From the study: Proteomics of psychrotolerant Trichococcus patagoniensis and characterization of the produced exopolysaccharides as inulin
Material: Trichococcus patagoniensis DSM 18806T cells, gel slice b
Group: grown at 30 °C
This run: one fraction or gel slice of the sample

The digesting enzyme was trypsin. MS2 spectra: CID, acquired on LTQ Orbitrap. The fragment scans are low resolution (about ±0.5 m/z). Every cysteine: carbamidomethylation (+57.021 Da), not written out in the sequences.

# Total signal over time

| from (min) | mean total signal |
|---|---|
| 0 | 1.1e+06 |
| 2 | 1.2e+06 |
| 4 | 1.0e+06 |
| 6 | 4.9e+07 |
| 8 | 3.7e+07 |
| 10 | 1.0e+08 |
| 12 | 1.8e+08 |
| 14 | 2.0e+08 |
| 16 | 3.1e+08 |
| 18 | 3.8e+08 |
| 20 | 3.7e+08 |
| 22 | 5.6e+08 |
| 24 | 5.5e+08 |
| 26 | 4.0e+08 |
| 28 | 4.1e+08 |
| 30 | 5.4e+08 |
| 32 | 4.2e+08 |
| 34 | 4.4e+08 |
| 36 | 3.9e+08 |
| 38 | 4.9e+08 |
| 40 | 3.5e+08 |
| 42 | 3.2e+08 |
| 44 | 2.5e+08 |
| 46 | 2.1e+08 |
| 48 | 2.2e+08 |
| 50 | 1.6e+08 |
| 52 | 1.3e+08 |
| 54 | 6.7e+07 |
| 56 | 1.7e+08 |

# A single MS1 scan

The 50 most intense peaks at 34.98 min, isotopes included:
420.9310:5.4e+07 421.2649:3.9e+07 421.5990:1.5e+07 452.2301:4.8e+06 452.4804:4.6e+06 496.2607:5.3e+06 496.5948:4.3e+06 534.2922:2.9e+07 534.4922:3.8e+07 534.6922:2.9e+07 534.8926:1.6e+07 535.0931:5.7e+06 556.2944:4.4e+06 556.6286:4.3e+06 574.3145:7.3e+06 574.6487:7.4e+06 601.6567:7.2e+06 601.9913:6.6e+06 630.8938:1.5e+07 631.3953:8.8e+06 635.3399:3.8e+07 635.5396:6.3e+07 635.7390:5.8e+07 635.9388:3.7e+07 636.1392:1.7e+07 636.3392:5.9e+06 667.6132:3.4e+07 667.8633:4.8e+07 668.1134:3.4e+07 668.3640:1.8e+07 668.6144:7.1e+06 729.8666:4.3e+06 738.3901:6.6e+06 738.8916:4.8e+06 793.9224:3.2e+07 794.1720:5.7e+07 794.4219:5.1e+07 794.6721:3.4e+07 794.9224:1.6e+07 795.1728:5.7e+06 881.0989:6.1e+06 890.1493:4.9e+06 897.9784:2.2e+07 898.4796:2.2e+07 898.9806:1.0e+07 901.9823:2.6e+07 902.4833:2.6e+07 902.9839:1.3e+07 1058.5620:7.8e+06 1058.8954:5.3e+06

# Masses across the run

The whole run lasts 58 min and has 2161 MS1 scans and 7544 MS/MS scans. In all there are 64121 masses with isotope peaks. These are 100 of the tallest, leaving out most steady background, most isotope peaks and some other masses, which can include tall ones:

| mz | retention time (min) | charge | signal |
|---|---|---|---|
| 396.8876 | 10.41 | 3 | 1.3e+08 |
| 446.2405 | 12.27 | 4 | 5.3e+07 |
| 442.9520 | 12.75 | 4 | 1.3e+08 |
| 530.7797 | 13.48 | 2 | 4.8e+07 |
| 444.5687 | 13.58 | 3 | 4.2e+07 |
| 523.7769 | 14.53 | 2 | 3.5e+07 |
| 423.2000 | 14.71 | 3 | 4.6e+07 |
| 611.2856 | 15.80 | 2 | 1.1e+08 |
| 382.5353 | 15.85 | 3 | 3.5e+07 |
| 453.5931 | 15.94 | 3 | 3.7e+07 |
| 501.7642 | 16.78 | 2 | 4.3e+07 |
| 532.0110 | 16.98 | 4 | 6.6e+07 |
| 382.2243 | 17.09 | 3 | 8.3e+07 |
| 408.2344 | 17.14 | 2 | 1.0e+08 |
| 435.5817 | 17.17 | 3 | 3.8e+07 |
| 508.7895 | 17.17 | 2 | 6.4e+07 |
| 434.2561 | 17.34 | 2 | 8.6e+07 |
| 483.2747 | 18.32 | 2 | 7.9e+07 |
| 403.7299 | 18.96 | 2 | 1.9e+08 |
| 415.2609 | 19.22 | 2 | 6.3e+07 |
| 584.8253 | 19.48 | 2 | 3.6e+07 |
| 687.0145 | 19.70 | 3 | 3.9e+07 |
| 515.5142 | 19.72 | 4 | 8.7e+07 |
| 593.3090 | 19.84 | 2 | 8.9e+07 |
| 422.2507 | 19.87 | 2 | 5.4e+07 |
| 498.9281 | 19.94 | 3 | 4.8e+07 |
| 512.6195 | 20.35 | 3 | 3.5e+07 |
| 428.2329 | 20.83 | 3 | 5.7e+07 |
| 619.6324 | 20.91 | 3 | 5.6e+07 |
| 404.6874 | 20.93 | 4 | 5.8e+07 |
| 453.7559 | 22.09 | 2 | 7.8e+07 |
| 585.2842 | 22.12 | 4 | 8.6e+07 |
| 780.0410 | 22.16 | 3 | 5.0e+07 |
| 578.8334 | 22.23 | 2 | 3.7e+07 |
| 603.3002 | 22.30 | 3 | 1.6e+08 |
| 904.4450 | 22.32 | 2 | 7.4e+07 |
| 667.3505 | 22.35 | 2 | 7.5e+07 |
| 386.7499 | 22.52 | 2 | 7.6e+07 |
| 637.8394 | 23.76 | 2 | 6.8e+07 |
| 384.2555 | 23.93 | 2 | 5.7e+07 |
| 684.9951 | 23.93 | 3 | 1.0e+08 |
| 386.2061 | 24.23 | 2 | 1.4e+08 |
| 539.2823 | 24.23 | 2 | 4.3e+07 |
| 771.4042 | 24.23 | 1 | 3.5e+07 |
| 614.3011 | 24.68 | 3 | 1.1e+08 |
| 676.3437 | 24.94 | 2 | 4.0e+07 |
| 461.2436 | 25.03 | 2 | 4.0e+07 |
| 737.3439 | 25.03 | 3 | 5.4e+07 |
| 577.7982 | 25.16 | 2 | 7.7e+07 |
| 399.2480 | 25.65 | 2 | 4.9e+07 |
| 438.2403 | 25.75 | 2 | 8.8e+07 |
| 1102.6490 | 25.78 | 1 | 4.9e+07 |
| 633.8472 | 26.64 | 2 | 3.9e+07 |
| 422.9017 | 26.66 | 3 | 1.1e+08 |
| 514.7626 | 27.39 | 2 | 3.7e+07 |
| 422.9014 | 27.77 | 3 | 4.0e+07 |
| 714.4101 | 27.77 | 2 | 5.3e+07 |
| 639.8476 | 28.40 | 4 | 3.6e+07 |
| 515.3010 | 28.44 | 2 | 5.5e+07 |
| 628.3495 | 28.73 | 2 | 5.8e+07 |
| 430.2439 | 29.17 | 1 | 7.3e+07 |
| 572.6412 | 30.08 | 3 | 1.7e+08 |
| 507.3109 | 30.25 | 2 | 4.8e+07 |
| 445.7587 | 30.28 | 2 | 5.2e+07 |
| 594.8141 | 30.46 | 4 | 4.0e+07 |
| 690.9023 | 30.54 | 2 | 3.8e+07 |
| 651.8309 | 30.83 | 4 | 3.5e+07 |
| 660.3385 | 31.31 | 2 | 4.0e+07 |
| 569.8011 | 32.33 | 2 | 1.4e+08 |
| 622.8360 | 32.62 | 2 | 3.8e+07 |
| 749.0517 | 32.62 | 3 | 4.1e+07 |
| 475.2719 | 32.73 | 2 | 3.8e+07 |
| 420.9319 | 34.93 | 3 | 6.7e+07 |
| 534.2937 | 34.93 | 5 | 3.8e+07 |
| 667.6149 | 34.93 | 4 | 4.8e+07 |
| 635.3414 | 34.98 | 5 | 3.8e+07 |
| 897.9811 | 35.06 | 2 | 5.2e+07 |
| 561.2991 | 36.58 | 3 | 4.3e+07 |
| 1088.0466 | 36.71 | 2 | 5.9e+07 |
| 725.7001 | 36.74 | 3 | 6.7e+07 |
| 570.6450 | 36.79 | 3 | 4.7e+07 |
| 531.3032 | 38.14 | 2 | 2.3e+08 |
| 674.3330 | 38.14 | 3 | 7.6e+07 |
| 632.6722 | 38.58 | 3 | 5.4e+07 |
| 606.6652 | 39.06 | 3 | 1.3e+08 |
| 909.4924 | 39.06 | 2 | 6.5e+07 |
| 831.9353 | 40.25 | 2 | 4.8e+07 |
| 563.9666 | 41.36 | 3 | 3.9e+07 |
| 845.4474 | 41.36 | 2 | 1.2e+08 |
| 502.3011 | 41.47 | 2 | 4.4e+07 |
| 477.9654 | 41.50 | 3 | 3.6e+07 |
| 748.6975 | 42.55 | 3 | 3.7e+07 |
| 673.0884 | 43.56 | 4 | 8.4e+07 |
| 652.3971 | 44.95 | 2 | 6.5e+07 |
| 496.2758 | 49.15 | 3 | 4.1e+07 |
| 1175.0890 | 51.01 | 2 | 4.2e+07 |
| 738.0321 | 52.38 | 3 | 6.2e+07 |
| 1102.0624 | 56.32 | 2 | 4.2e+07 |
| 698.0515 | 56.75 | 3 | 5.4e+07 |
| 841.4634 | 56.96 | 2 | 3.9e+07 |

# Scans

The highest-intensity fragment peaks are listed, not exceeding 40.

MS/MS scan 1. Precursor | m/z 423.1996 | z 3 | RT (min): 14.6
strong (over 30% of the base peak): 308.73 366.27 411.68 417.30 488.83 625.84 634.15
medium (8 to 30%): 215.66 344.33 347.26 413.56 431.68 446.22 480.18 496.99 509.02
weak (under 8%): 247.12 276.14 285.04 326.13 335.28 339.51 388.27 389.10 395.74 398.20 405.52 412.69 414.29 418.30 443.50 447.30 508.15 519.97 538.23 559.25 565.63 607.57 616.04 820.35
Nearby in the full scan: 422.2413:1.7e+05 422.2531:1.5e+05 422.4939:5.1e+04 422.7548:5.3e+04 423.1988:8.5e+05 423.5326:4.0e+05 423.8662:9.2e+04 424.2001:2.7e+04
Fragment ions: 215.66: y3^2, 308.73: y5^2, 366.27: y6^2, 389.10: b3-17, 417.30: prec-18^3, 431.68: y7^2, 480.18: y8-17^2 or y8-18^2, 488.83: y8^2, 820.35: b7-18
Likeliest peptide: QYNMDADRVR
Confidence: 0.99
Lower-ranked matches: none found
From: Trigger factor (tig, A0A2T5ILQ5)

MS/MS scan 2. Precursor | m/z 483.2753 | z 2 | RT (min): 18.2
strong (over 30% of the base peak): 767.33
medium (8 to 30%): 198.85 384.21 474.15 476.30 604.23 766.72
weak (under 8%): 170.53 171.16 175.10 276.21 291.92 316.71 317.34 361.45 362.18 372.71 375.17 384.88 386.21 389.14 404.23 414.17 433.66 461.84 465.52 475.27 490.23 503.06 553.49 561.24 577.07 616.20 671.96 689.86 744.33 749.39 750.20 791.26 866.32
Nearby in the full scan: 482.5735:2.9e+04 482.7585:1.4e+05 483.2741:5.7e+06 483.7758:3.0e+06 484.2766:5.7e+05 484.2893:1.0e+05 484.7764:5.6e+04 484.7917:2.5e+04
Fragment ions: 171.16: a2, 175.10: y1, 198.85: b2, 276.21: y2, 362.18: b3, 384.21: y6^2, 389.14: y3, 433.66: y7^2, 474.15: prec-18^2, 476.30: y4, 490.23: b4, 577.07: b5, 604.23: y5, 749.39: y6-18, 767.33: y6, 791.26: b7, 866.32: y7
Likeliest peptide: VVYQSLTR
Confidence: 0.99
Lower-ranked matches: none found
From: 2,3-bisphosphoglycerate-independent phosphoglycerate mutase (gpmI, A0A2T5IN72)

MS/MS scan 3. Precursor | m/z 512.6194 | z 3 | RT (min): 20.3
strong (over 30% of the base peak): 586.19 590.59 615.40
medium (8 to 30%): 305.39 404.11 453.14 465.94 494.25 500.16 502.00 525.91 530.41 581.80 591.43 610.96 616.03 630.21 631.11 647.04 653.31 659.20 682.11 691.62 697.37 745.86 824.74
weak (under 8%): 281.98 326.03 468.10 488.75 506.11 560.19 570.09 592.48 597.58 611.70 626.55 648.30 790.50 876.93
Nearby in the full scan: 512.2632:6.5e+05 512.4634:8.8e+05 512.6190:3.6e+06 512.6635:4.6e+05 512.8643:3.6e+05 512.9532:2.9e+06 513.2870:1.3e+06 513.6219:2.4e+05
Fragment ions: 404.11: y4, 453.14: b8^2, 488.75: b9^2, 560.19: y6, 630.21: y13^2, 790.50: b7
Likeliest peptide: LYKGNITDAGVVSAK
Confidence: 0.90
Lower-ranked matches: none found
From: Argininosuccinate synthase (argG, A0A2T5IMJ8)

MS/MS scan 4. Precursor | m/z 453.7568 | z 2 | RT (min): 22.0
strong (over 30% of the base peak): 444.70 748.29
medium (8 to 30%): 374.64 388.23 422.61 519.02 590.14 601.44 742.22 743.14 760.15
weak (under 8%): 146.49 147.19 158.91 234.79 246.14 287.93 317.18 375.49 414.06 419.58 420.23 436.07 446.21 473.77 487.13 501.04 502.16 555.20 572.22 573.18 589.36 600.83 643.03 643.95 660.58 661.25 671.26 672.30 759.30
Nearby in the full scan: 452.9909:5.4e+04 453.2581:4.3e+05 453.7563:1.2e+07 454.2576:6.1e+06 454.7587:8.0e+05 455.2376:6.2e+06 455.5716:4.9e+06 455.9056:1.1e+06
Fragment ions: 147.19: y1, 158.91: b2, 246.14: y2, 287.93: b3-18, 317.18: y3, 374.64: y7^2, 388.23: y4, 420.23: b4, 444.70: prec-18^2, 487.13: y5, 501.04: b5-18, 502.16: b5-17, 519.02: b5, 572.22: b6-18, 573.18: b6-17, 590.14: b6, 601.44: y6, 661.25: b7, 742.22: b8-18, 743.14: b8-17, 748.29: y7, 760.15: b8
Likeliest peptide: GTFNVAAVK
Confidence: 0.99
Lower-ranked matches: none found
From: Chaperonin GroEL (groEL, A0A2T5I8C0)

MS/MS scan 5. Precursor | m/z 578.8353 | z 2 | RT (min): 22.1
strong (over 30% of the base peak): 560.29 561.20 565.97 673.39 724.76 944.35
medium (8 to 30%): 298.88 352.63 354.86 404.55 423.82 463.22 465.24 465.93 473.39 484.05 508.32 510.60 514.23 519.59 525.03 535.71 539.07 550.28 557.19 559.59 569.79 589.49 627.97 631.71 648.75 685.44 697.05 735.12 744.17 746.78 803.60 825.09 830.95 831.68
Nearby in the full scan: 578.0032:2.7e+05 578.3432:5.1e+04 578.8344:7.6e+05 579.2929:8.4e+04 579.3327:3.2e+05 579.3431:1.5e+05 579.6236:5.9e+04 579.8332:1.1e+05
Fragment ions: 484.05: b5, 569.79: prec-18^2, 673.39: y7, 744.17: y8, 944.35: y10
Likeliest peptide: VLLSAPAGSDVK
Confidence: 0.90
Lower-ranked matches: none found
From: Glyceraldehyde-3-phosphate dehydrogenase (C8U37_105161, A0A2T5IN64)

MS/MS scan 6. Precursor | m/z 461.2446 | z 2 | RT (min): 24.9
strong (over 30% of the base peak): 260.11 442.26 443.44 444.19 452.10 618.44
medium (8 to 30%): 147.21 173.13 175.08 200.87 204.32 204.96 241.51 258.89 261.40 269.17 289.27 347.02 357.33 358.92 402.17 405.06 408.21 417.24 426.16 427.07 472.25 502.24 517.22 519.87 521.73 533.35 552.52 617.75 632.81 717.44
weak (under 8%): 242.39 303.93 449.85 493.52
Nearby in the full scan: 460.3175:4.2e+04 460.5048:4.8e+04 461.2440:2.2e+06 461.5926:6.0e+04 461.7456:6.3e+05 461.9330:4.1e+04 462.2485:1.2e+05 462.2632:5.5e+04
Fragment ions: 175.08: y1, 204.96: b2, 289.27: y3, 303.93: b3, 402.17: y4, 405.06: b4, 452.10: prec-18^2, 502.24: b5-18, 517.22: y5, 618.44: y6, 717.44: y7
Likeliest peptide: GFVTDIGGR
Confidence: 0.99
Lower-ranked matches: none found
From: Phosphoenolpyruvate-protein phosphotransferase (C8U37_10192, A0A2T5IR09)

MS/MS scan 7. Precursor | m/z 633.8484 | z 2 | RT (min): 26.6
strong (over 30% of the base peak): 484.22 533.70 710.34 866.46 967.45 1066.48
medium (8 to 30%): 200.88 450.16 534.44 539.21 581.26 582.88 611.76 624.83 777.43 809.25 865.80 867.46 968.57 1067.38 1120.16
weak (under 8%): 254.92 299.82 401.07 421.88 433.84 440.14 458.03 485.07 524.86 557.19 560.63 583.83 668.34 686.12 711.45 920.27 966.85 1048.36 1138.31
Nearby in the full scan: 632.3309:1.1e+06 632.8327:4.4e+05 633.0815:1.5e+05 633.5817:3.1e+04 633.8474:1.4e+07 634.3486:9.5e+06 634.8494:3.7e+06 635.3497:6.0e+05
Fragment ions: 200.88: b2, 401.07: b4, 433.84: y7^2, 440.14: b5-18, 450.16: y3, 458.03: b5, 484.22: y8^2, 524.86: y9-18^2, 533.70: y9^2, 539.21: b6-18, 557.19: b6, 581.26: y4, 624.83: prec-18^2, 668.34: b7-18, 686.12: b7, 710.34: y5, 711.45: y5+i, 809.25: y6, 866.46: y7, 867.46: y7+i, 967.45: y8, 968.57: y8+i, 1048.36: y9-18, 1066.48: y9, 1067.38: y9+i
Likeliest peptide: TVVTGVEMFRK
Confidence: 0.99
Lower-ranked matches: none found
From: Elongation factor Tu (tuf, A0A2T5IP87)

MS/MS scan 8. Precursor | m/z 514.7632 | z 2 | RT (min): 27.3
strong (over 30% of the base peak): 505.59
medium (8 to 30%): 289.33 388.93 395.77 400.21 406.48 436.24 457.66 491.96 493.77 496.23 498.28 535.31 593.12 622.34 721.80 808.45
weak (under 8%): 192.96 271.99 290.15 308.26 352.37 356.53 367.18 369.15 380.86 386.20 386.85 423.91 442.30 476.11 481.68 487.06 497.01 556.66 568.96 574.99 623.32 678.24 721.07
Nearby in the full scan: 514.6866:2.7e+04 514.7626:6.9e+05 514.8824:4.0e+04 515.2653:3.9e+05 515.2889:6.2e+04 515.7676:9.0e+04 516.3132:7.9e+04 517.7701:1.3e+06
Fragment ions: 192.96: a2, 289.33: y2, 308.26: b3, 395.77: y7-18^2, 436.24: y3, 476.11: b5-18, 505.59: prec-18^2, 535.31: y4, 593.12: b6, 622.34: y5, 623.32: y5+i, 808.45: y7
Likeliest peptide: GYSVSVFNR
Confidence: 0.99
Lower-ranked matches: none found
From: 6-phosphogluconate dehydrogenase, decarboxylating (C8U37_10721, A0A2T5ILF1)

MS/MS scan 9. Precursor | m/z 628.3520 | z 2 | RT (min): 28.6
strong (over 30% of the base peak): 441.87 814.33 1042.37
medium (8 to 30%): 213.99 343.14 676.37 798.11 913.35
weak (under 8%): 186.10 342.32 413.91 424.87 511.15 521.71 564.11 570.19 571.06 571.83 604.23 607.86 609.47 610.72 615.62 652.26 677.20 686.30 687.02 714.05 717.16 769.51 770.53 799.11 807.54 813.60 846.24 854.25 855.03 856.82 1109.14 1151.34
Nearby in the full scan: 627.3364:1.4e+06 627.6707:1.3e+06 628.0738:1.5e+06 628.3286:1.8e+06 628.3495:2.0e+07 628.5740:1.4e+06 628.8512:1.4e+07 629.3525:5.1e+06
Fragment ions: 186.10: a2, 213.99: b2, 343.14: b3, 441.87: b4, 604.23: y5, 652.26: b6, 814.33: y7, 913.35: y8, 1042.37: y9
Likeliest peptide: NVEVPISQLEK
Confidence: 0.99
Lower-ranked matches: none found
From: Glutamine synthetase (C8U37_111101, A0A2T5IJL2)

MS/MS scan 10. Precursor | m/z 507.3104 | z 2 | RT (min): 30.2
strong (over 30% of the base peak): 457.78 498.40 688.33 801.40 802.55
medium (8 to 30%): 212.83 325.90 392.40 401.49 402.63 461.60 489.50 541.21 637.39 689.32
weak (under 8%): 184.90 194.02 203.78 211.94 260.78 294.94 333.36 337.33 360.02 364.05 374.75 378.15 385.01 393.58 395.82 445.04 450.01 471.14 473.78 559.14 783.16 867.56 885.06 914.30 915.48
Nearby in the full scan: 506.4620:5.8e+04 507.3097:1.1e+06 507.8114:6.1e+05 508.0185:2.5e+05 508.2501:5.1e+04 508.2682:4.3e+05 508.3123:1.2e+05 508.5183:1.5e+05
Fragment ions: 212.83: b2, 325.90: b3, 392.40: y7-18^2, 401.49: y7^2, 457.78: y8^2, 498.40: prec-18^2, 541.21: y5, 688.33: y6, 689.32: y6+i, 801.40: y7, 802.55: y7+i, 867.56: b8
Likeliest peptide: VILFSHLGK
Confidence: 0.99
Lower-ranked matches: none found
From: Phosphoglycerate kinase (pgk, A0A2T5IN96)

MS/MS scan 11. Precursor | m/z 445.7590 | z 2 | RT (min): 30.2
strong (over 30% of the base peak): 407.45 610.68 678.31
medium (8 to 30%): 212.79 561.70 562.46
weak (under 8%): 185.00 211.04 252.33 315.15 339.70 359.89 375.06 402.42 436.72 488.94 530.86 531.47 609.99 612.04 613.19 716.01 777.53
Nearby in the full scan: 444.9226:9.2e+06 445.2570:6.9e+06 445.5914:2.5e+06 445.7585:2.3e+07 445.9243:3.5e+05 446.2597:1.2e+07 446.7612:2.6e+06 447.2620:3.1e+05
Fragment ions: 185.00: a2, 212.79: b2, 339.70: y5^2, 488.94: b4, 678.31: y5
Likeliest peptide: LVFENLR
Confidence: 0.99
Lower-ranked matches: none found
From: Aldehyde-alcohol dehydrogenase (C8U37_1337, A0A2T5I843)

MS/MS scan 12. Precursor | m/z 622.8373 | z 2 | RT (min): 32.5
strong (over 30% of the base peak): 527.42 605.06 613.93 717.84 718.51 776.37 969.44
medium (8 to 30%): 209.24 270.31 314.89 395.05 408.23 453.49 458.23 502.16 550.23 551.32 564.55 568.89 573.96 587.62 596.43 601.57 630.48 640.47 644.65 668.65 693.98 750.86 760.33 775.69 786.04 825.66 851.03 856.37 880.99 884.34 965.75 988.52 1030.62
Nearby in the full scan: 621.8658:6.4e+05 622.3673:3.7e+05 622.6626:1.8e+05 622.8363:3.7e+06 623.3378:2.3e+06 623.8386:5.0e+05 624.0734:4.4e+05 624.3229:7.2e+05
Fragment ions: 527.42: y5, 605.06: b5, 613.93: prec-18^2, 640.47: y6, 718.51: b6, 856.37: y8, 884.34: b8-18, 969.44: y9
Likeliest peptide: FQLTDIPSAPR
Confidence: 0.90
Lower-ranked matches: none found
From: Chaperone protein DnaK (dnaK, A0A2T5ILN3)

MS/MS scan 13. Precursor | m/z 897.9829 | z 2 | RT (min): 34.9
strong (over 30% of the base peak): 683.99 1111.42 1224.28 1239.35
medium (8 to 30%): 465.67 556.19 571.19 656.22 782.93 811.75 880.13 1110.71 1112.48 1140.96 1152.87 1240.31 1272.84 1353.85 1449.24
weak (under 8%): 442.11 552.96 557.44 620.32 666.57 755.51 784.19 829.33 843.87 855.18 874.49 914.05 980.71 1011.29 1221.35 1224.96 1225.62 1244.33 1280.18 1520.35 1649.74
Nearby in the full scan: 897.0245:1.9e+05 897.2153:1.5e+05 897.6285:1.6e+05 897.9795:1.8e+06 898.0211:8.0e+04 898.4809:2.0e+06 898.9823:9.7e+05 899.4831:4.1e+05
Fragment ions: 552.96: b6-18, 556.19: y5, 571.19: b6, 656.22: a7, 683.99: b7, 755.51: y14^2, 784.19: y7, 811.75: y15^2, 1011.29: b10, 1111.42: y10, 1112.48: y10+i, 1221.35: b12-18, 1224.28: y11, 1239.35: b12, 1240.31: b12+i, 1520.35: b15
Likeliest peptide: GDLGVEIPTEEVPIAQK
Confidence: 0.99
Lower-ranked matches: none found
From: Pyruvate kinase (C8U37_10753, A0A2T5ILI6)

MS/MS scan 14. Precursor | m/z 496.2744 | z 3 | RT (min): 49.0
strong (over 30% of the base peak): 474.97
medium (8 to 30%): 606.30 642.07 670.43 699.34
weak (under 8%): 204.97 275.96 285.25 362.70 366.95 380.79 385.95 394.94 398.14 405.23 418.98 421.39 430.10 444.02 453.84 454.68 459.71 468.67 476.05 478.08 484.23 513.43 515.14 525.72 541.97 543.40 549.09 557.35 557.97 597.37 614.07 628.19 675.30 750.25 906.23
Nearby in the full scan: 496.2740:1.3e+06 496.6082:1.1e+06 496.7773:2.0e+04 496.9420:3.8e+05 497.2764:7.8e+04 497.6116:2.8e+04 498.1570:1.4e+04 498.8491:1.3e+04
Fragment ions: 275.96: b3, 418.98: y8^2, 430.10: b8^2, 541.97: y10^2, 557.97: b11^2, 597.37: y11-18^2, 606.30: y11^2, 628.19: y6, 642.07: y12^2, 670.43: y13^2, 699.34: y7
Likeliest peptide: M[+15.9949]GAEVFHALAAILK
Confidence: 0.99
Lower-ranked matches: none found
From: Enolase (eno, A0A2T5IN80)

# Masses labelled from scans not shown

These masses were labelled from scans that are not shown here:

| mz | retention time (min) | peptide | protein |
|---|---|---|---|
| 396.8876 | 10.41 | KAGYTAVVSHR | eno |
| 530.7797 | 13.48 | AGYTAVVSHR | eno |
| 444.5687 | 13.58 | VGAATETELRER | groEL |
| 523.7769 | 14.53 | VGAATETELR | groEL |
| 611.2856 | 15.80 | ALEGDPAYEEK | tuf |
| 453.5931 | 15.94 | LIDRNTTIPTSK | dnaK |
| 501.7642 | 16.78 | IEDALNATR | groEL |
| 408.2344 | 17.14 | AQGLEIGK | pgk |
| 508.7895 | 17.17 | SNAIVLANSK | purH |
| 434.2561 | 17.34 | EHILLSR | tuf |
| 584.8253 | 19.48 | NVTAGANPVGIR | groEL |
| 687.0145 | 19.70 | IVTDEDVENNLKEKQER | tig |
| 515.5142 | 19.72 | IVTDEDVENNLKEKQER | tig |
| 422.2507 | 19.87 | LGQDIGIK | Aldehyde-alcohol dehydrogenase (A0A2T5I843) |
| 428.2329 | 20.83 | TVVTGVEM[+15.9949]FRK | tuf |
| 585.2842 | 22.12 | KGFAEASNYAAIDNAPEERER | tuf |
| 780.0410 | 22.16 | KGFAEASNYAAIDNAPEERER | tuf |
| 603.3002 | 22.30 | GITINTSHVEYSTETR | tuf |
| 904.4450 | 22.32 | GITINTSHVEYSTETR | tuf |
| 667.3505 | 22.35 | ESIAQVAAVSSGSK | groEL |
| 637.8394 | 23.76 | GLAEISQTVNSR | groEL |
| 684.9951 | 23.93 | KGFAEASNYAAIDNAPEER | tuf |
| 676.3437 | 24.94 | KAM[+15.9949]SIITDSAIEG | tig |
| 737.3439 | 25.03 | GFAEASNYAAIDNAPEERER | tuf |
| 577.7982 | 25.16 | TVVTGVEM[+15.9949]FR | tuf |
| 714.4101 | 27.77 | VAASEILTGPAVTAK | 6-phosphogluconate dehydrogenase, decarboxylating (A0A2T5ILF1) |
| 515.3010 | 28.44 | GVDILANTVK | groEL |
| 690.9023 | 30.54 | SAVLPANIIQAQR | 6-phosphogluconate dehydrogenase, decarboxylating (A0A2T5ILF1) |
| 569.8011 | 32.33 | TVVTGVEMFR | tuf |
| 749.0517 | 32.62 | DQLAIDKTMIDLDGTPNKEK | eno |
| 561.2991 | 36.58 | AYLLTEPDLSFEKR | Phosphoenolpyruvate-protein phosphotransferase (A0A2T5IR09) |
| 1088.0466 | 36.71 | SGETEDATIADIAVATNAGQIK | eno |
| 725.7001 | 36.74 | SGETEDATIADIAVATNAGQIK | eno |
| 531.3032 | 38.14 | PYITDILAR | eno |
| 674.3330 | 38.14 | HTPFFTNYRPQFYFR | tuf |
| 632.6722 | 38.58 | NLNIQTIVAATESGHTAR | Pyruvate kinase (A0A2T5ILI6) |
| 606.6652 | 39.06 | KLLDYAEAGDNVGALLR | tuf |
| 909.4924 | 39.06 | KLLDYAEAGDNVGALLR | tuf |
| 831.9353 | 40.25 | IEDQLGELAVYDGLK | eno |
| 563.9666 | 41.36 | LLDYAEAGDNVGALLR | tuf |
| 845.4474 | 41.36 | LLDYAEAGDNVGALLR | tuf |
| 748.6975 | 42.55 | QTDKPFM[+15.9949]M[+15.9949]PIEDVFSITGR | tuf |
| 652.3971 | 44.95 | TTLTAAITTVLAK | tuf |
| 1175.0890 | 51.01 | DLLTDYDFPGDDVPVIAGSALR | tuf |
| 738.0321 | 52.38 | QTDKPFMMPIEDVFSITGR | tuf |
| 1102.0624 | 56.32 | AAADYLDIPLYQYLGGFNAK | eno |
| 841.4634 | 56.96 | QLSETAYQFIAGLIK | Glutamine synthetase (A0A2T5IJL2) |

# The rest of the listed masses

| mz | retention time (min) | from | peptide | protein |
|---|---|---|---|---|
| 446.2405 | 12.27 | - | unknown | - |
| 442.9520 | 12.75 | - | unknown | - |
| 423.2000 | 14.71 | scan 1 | QYNMDADRVR | tig |
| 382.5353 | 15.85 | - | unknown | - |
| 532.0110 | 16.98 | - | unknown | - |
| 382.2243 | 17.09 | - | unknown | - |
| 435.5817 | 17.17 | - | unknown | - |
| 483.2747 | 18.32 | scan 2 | VVYQSLTR | gpmI |
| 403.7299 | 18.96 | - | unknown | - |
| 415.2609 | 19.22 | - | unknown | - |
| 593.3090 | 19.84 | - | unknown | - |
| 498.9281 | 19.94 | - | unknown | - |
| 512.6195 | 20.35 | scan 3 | LYKGNITDAGVVSAK | argG |
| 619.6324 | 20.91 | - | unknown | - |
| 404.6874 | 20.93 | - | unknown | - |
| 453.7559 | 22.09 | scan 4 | GTFNVAAVK | groEL |
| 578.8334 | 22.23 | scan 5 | VLLSAPAGSDVK | Glyceraldehyde-3-phosphate dehydrogenase (A0A2T5IN64) |
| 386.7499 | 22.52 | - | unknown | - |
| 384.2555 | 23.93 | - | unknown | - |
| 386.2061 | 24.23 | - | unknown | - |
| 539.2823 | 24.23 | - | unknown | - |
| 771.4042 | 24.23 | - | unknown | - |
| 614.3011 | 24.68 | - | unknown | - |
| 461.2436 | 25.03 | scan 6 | GFVTDIGGR | Phosphoenolpyruvate-protein phosphotransferase (A0A2T5IR09) |
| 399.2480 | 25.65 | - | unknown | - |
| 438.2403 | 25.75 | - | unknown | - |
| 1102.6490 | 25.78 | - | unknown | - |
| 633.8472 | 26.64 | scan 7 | TVVTGVEMFRK | tuf |
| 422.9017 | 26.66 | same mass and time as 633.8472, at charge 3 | TVVTGVEMFRK | tuf |
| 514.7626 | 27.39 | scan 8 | GYSVSVFNR | 6-phosphogluconate dehydrogenase, decarboxylating (A0A2T5ILF1) |
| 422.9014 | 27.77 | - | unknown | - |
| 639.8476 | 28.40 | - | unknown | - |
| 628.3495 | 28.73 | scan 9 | NVEVPISQLEK | Glutamine synthetase (A0A2T5IJL2) |
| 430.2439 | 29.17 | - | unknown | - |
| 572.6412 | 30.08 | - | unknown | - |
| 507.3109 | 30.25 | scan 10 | VILFSHLGK | pgk |
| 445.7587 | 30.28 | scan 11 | LVFENLR | Aldehyde-alcohol dehydrogenase (A0A2T5I843) |
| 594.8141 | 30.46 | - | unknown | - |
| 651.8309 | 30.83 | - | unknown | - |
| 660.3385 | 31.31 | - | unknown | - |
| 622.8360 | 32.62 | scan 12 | FQLTDIPSAPR | dnaK |
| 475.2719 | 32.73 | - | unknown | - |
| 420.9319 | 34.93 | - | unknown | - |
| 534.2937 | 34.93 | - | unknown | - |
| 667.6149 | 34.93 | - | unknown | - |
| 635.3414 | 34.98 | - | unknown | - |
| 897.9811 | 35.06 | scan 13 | GDLGVEIPTEEVPIAQK | Pyruvate kinase (A0A2T5ILI6) |
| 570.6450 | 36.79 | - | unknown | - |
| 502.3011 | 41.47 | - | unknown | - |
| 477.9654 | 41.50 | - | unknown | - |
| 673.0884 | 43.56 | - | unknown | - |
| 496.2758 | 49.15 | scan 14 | M[+15.9949]GAEVFHALAAILK | eno |
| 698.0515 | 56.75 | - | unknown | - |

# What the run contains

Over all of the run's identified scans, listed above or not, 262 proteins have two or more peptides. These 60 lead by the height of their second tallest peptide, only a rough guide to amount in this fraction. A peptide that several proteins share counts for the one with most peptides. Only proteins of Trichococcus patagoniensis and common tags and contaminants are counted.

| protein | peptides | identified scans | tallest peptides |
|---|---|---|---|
| Elongation factor Tu (tuf, A0A2T5IP87) | 40 | 121 | 2.2e+08 1.4e+08 1.3e+08 |
| Enolase (eno, A0A2T5IN80) | 50 | 115 | 2.3e+08 1.3e+08 5.9e+07 |
| Chaperonin GroEL (groEL, A0A2T5I8C0) | 60 | 90 | 7.8e+07 7.5e+07 6.8e+07 |
| 6-phosphogluconate dehydrogenase, decarboxylating (C8U37_10721, A0A2T5ILF1) | 32 | 51 | 5.4e+07 5.3e+07 3.8e+07 |
| Aldehyde-alcohol dehydrogenase (C8U37_1337, A0A2T5I843) | 58 | 87 | 5.4e+07 5.2e+07 2.7e+07 |
| Pyruvate kinase (C8U37_10753, A0A2T5ILI6) | 37 | 64 | 5.4e+07 5.2e+07 3.4e+07 |
| Phosphoglycerate kinase (pgk, A0A2T5IN96) | 28 | 42 | 1.0e+08 4.8e+07 3.2e+07 |
| Phosphoenolpyruvate-protein phosphotransferase (C8U37_10192, A0A2T5IR09) | 42 | 68 | 4.3e+07 4.0e+07 2.1e+07 |
| Trigger factor (tig, A0A2T5ILQ5) | 29 | 55 | 4.6e+07 4.0e+07 3.9e+07 |
| 2,3-bisphosphoglycerate-independent phosphoglycerate mutase (gpmI, A0A2T5IN72) | 28 | 52 | 7.9e+07 4.0e+07 3.1e+07 |
| Glutamine synthetase (C8U37_111101, A0A2T5IJL2) | 22 | 32 | 5.8e+07 3.9e+07 3.3e+07 |
| Chaperone protein DnaK (dnaK, A0A2T5ILN3) | 37 | 57 | 3.8e+07 3.7e+07 2.9e+07 |
| Amino acid/amide ABC transporter substrate-binding protein (HAAT family) (C8U37_106109, A0A2T5IMD8) | 9 | 14 | 3.0e+07 3.0e+07 7.5e+06 |
| Bifunctional purine biosynthesis protein PurH (purH, A0A2T5III6) | 26 | 43 | 6.4e+07 2.8e+07 2.4e+07 |
| Glyceraldehyde-3-phosphate dehydrogenase (C8U37_105161, A0A2T5IN64) | 20 | 24 | 3.7e+07 2.8e+07 2.2e+07 |
| Formate acetyltransferase (C8U37_10827, A0A2T5IKY9) | 38 | 62 | 4.3e+07 2.3e+07 2.2e+07 |
| DEAD-box ATP-dependent RNA helicase CshA (cshA, A0A2T5IF61) | 38 | 58 | 3.3e+07 2.2e+07 1.3e+07 |
| Glucose-6-phosphate isomerase (pgi, A0A2T5IJ61) | 22 | 31 | 2.6e+07 2.1e+07 1.5e+07 |
| Phosphoribosylamine--glycine ligase (purD, A0A2T5IIJ8) | 15 | 21 | 2.5e+07 2.1e+07 2.1e+07 |
| Adenylosuccinate lyase (C8U37_11340, A0A2T5IIG7) | 32 | 48 | 3.0e+07 2.0e+07 1.9e+07 |
| ATP synthase subunit alpha (atpA, A0A2T5IN56) | 15 | 20 | 2.2e+07 2.0e+07 1.1e+07 |
| ATP synthase subunit beta (atpD, A0A2T5IN88) | 20 | 30 | 2.4e+07 1.8e+07 1.2e+07 |
| Cell division protein FtsZ (ftsZ, A0A2T5IR51) | 16 | 26 | 2.9e+07 1.8e+07 9.7e+06 |
| Threonine synthase (C8U37_11926, A0A2T5IDU3) | 19 | 26 | 2.8e+07 1.7e+07 1.3e+07 |
| Nucleoside-binding protein (C8U37_10728, A0A2T5ILG2) | 6 | 7 | 1.7e+07 1.7e+07 1.8e+06 |
| Argininosuccinate synthase (argG, A0A2T5IMJ8) | 16 | 24 | 3.5e+07 1.6e+07 1.3e+07 |
| Isocitrate dehydrogenase [NADP] (C8U37_101225, A0A2T5IRE4) | 13 | 15 | 1.8e+07 1.6e+07 7.2e+06 |
| GMP synthase [glutamine-hydrolyzing] (guaA, A0A2T5IMV0) | 24 | 37 | 2.2e+07 1.4e+07 9.7e+06 |
| Inosine-5'-monophosphate dehydrogenase (guaB, A0A2T5IIF9) | 31 | 46 | 1.7e+07 1.3e+07 1.2e+07 |
| Aspartyl/glutamyl-tRNA(Asn/Gln) amidotransferase subunit B (gatB, A0A2T5IMB8) | 22 | 41 | 1.6e+07 1.3e+07 1.3e+07 |
| Ribosome-binding ATPase YchF (ychF, A0A2T5IIE0) | 15 | 19 | 1.5e+07 1.3e+07 4.2e+06 |
| DNA-directed RNA polymerase subunit alpha (rpoA, A0A2T5IP77) | 11 | 15 | 1.5e+07 1.3e+07 9.0e+06 |
| SSU ribosomal protein S1P (C8U37_10772, A0A2T5ILJ9) | 24 | 32 | 2.9e+07 1.2e+07 9.8e+06 |
| Serine hydroxymethyltransferase (glyA, A0A2T5IN50) | 21 | 29 | 1.7e+07 1.2e+07 7.5e+06 |
| Catabolite control protein A (C8U37_109115, A0A2T5IKK2) | 16 | 26 | 1.8e+07 1.2e+07 7.6e+06 |
| phosphoglucomutase (alpha-D-glucose-1,6-bisphosphate-dependent) (C8U37_10249, A0A2T5IQ57) | 18 | 20 | 1.6e+07 1.2e+07 1.2e+07 |
| Mannose-1-phosphate guanylyltransferase (C8U37_10250, A0A2T5IQ47) | 12 | 17 | 1.3e+07 1.1e+07 5.3e+06 |
| Formate--tetrahydrofolate ligase (fhs, A0A2T5IKT3) | 12 | 15 | 1.7e+07 1.1e+07 1.1e+07 |
| Homoserine dehydrogenase (C8U37_10196, A0A2T5IR10) | 21 | 33 | 1.7e+07 1.0e+07 7.2e+06 |
| V-type ATP synthase beta chain (atpB, A0A2T5IRH0) | 15 | 22 | 1.0e+07 9.1e+06 7.7e+06 |
| Proline--tRNA ligase (proS, A0A2T5I971) | 24 | 30 | 1.0e+07 9.0e+06 7.8e+06 |
| Glutamate dehydrogenase (C8U37_101216, A0A2T5IRC4) | 17 | 26 | 1.3e+07 8.9e+06 8.7e+06 |
| 6-phospho-beta-glucosidase (C8U37_104112, A0A2T5INR2) | 14 | 17 | 2.1e+07 8.9e+06 8.5e+06 |
| ATPase subunit of ABC transporter with duplicated ATPase domains (C8U37_1239, A0A2T5IBQ4) | 30 | 43 | 1.3e+07 8.8e+06 6.6e+06 |
| Dihydrolipoyl dehydrogenase (C8U37_101220, A0A2T5IRC5) | 12 | 14 | 9.2e+06 8.5e+06 7.2e+06 |
| Asparagine--tRNA ligase (asnS, A0A2T5ILL7) | 12 | 13 | 8.9e+06 8.5e+06 7.0e+06 |
| Amidophosphoribosyltransferase (purF, A0A2T5IIH2) | 13 | 14 | 9.9e+06 8.4e+06 8.0e+06 |
| Phosphoglucomutase (C8U37_106131, A0A2T5IMG8) | 14 | 18 | 1.1e+07 8.2e+06 6.6e+06 |
| Threonine--tRNA ligase (thrS, A0A2T5IQX5) | 13 | 16 | 1.2e+07 7.9e+06 4.5e+06 |
| Iron-regulated ABC transporter membrane component SufB (C8U37_11210, A0A2T5IIW4) | 20 | 32 | 1.4e+07 7.8e+06 7.5e+06 |
| Arginine--tRNA ligase (argS, A0A2T5IM40) | 12 | 16 | 8.9e+06 7.8e+06 4.6e+06 |
| GDP-mannose 4,6-dehydratase (gmd, A0A2T5IQ36) | 11 | 14 | 9.2e+06 7.8e+06 1.4e+06 |
| Acetate kinase (ackA, A0A2T5IR71) | 17 | 30 | 8.9e+06 7.7e+06 5.2e+06 |
| Phosphoserine aminotransferase (serC, A0A2T5IN74) | 14 | 21 | 1.4e+07 7.5e+06 6.0e+06 |
| Peptide/nickel transport system substrate-binding protein/oligopeptide transport system substrate-binding protein (C8U37_10839, A0A2T5IKX0) | 13 | 16 | 9.9e+06 7.2e+06 4.1e+06 |
| Ribonuclease Y (rny, A0A2T5ILG4) | 15 | 21 | 8.6e+06 7.0e+06 4.2e+06 |
| Phosphoglucosamine mutase (glmM, A0A2T5INY0) | 12 | 16 | 1.4e+07 6.6e+06 4.5e+06 |
| Dihydroxy-acid dehydratase (ilvD, A0A2T5IPE6) | 18 | 24 | 6.8e+06 6.5e+06 5.0e+06 |
| Aspartate-semialdehyde dehydrogenase (asd, A0A2T5IRF1) | 7 | 8 | 8.5e+06 6.5e+06 3.7e+06 |
| D-3-phosphoglycerate dehydrogenase (C8U37_105167, A0A2T5IN82) | 11 | 16 | 8.3e+06 6.4e+06 4.5e+06 |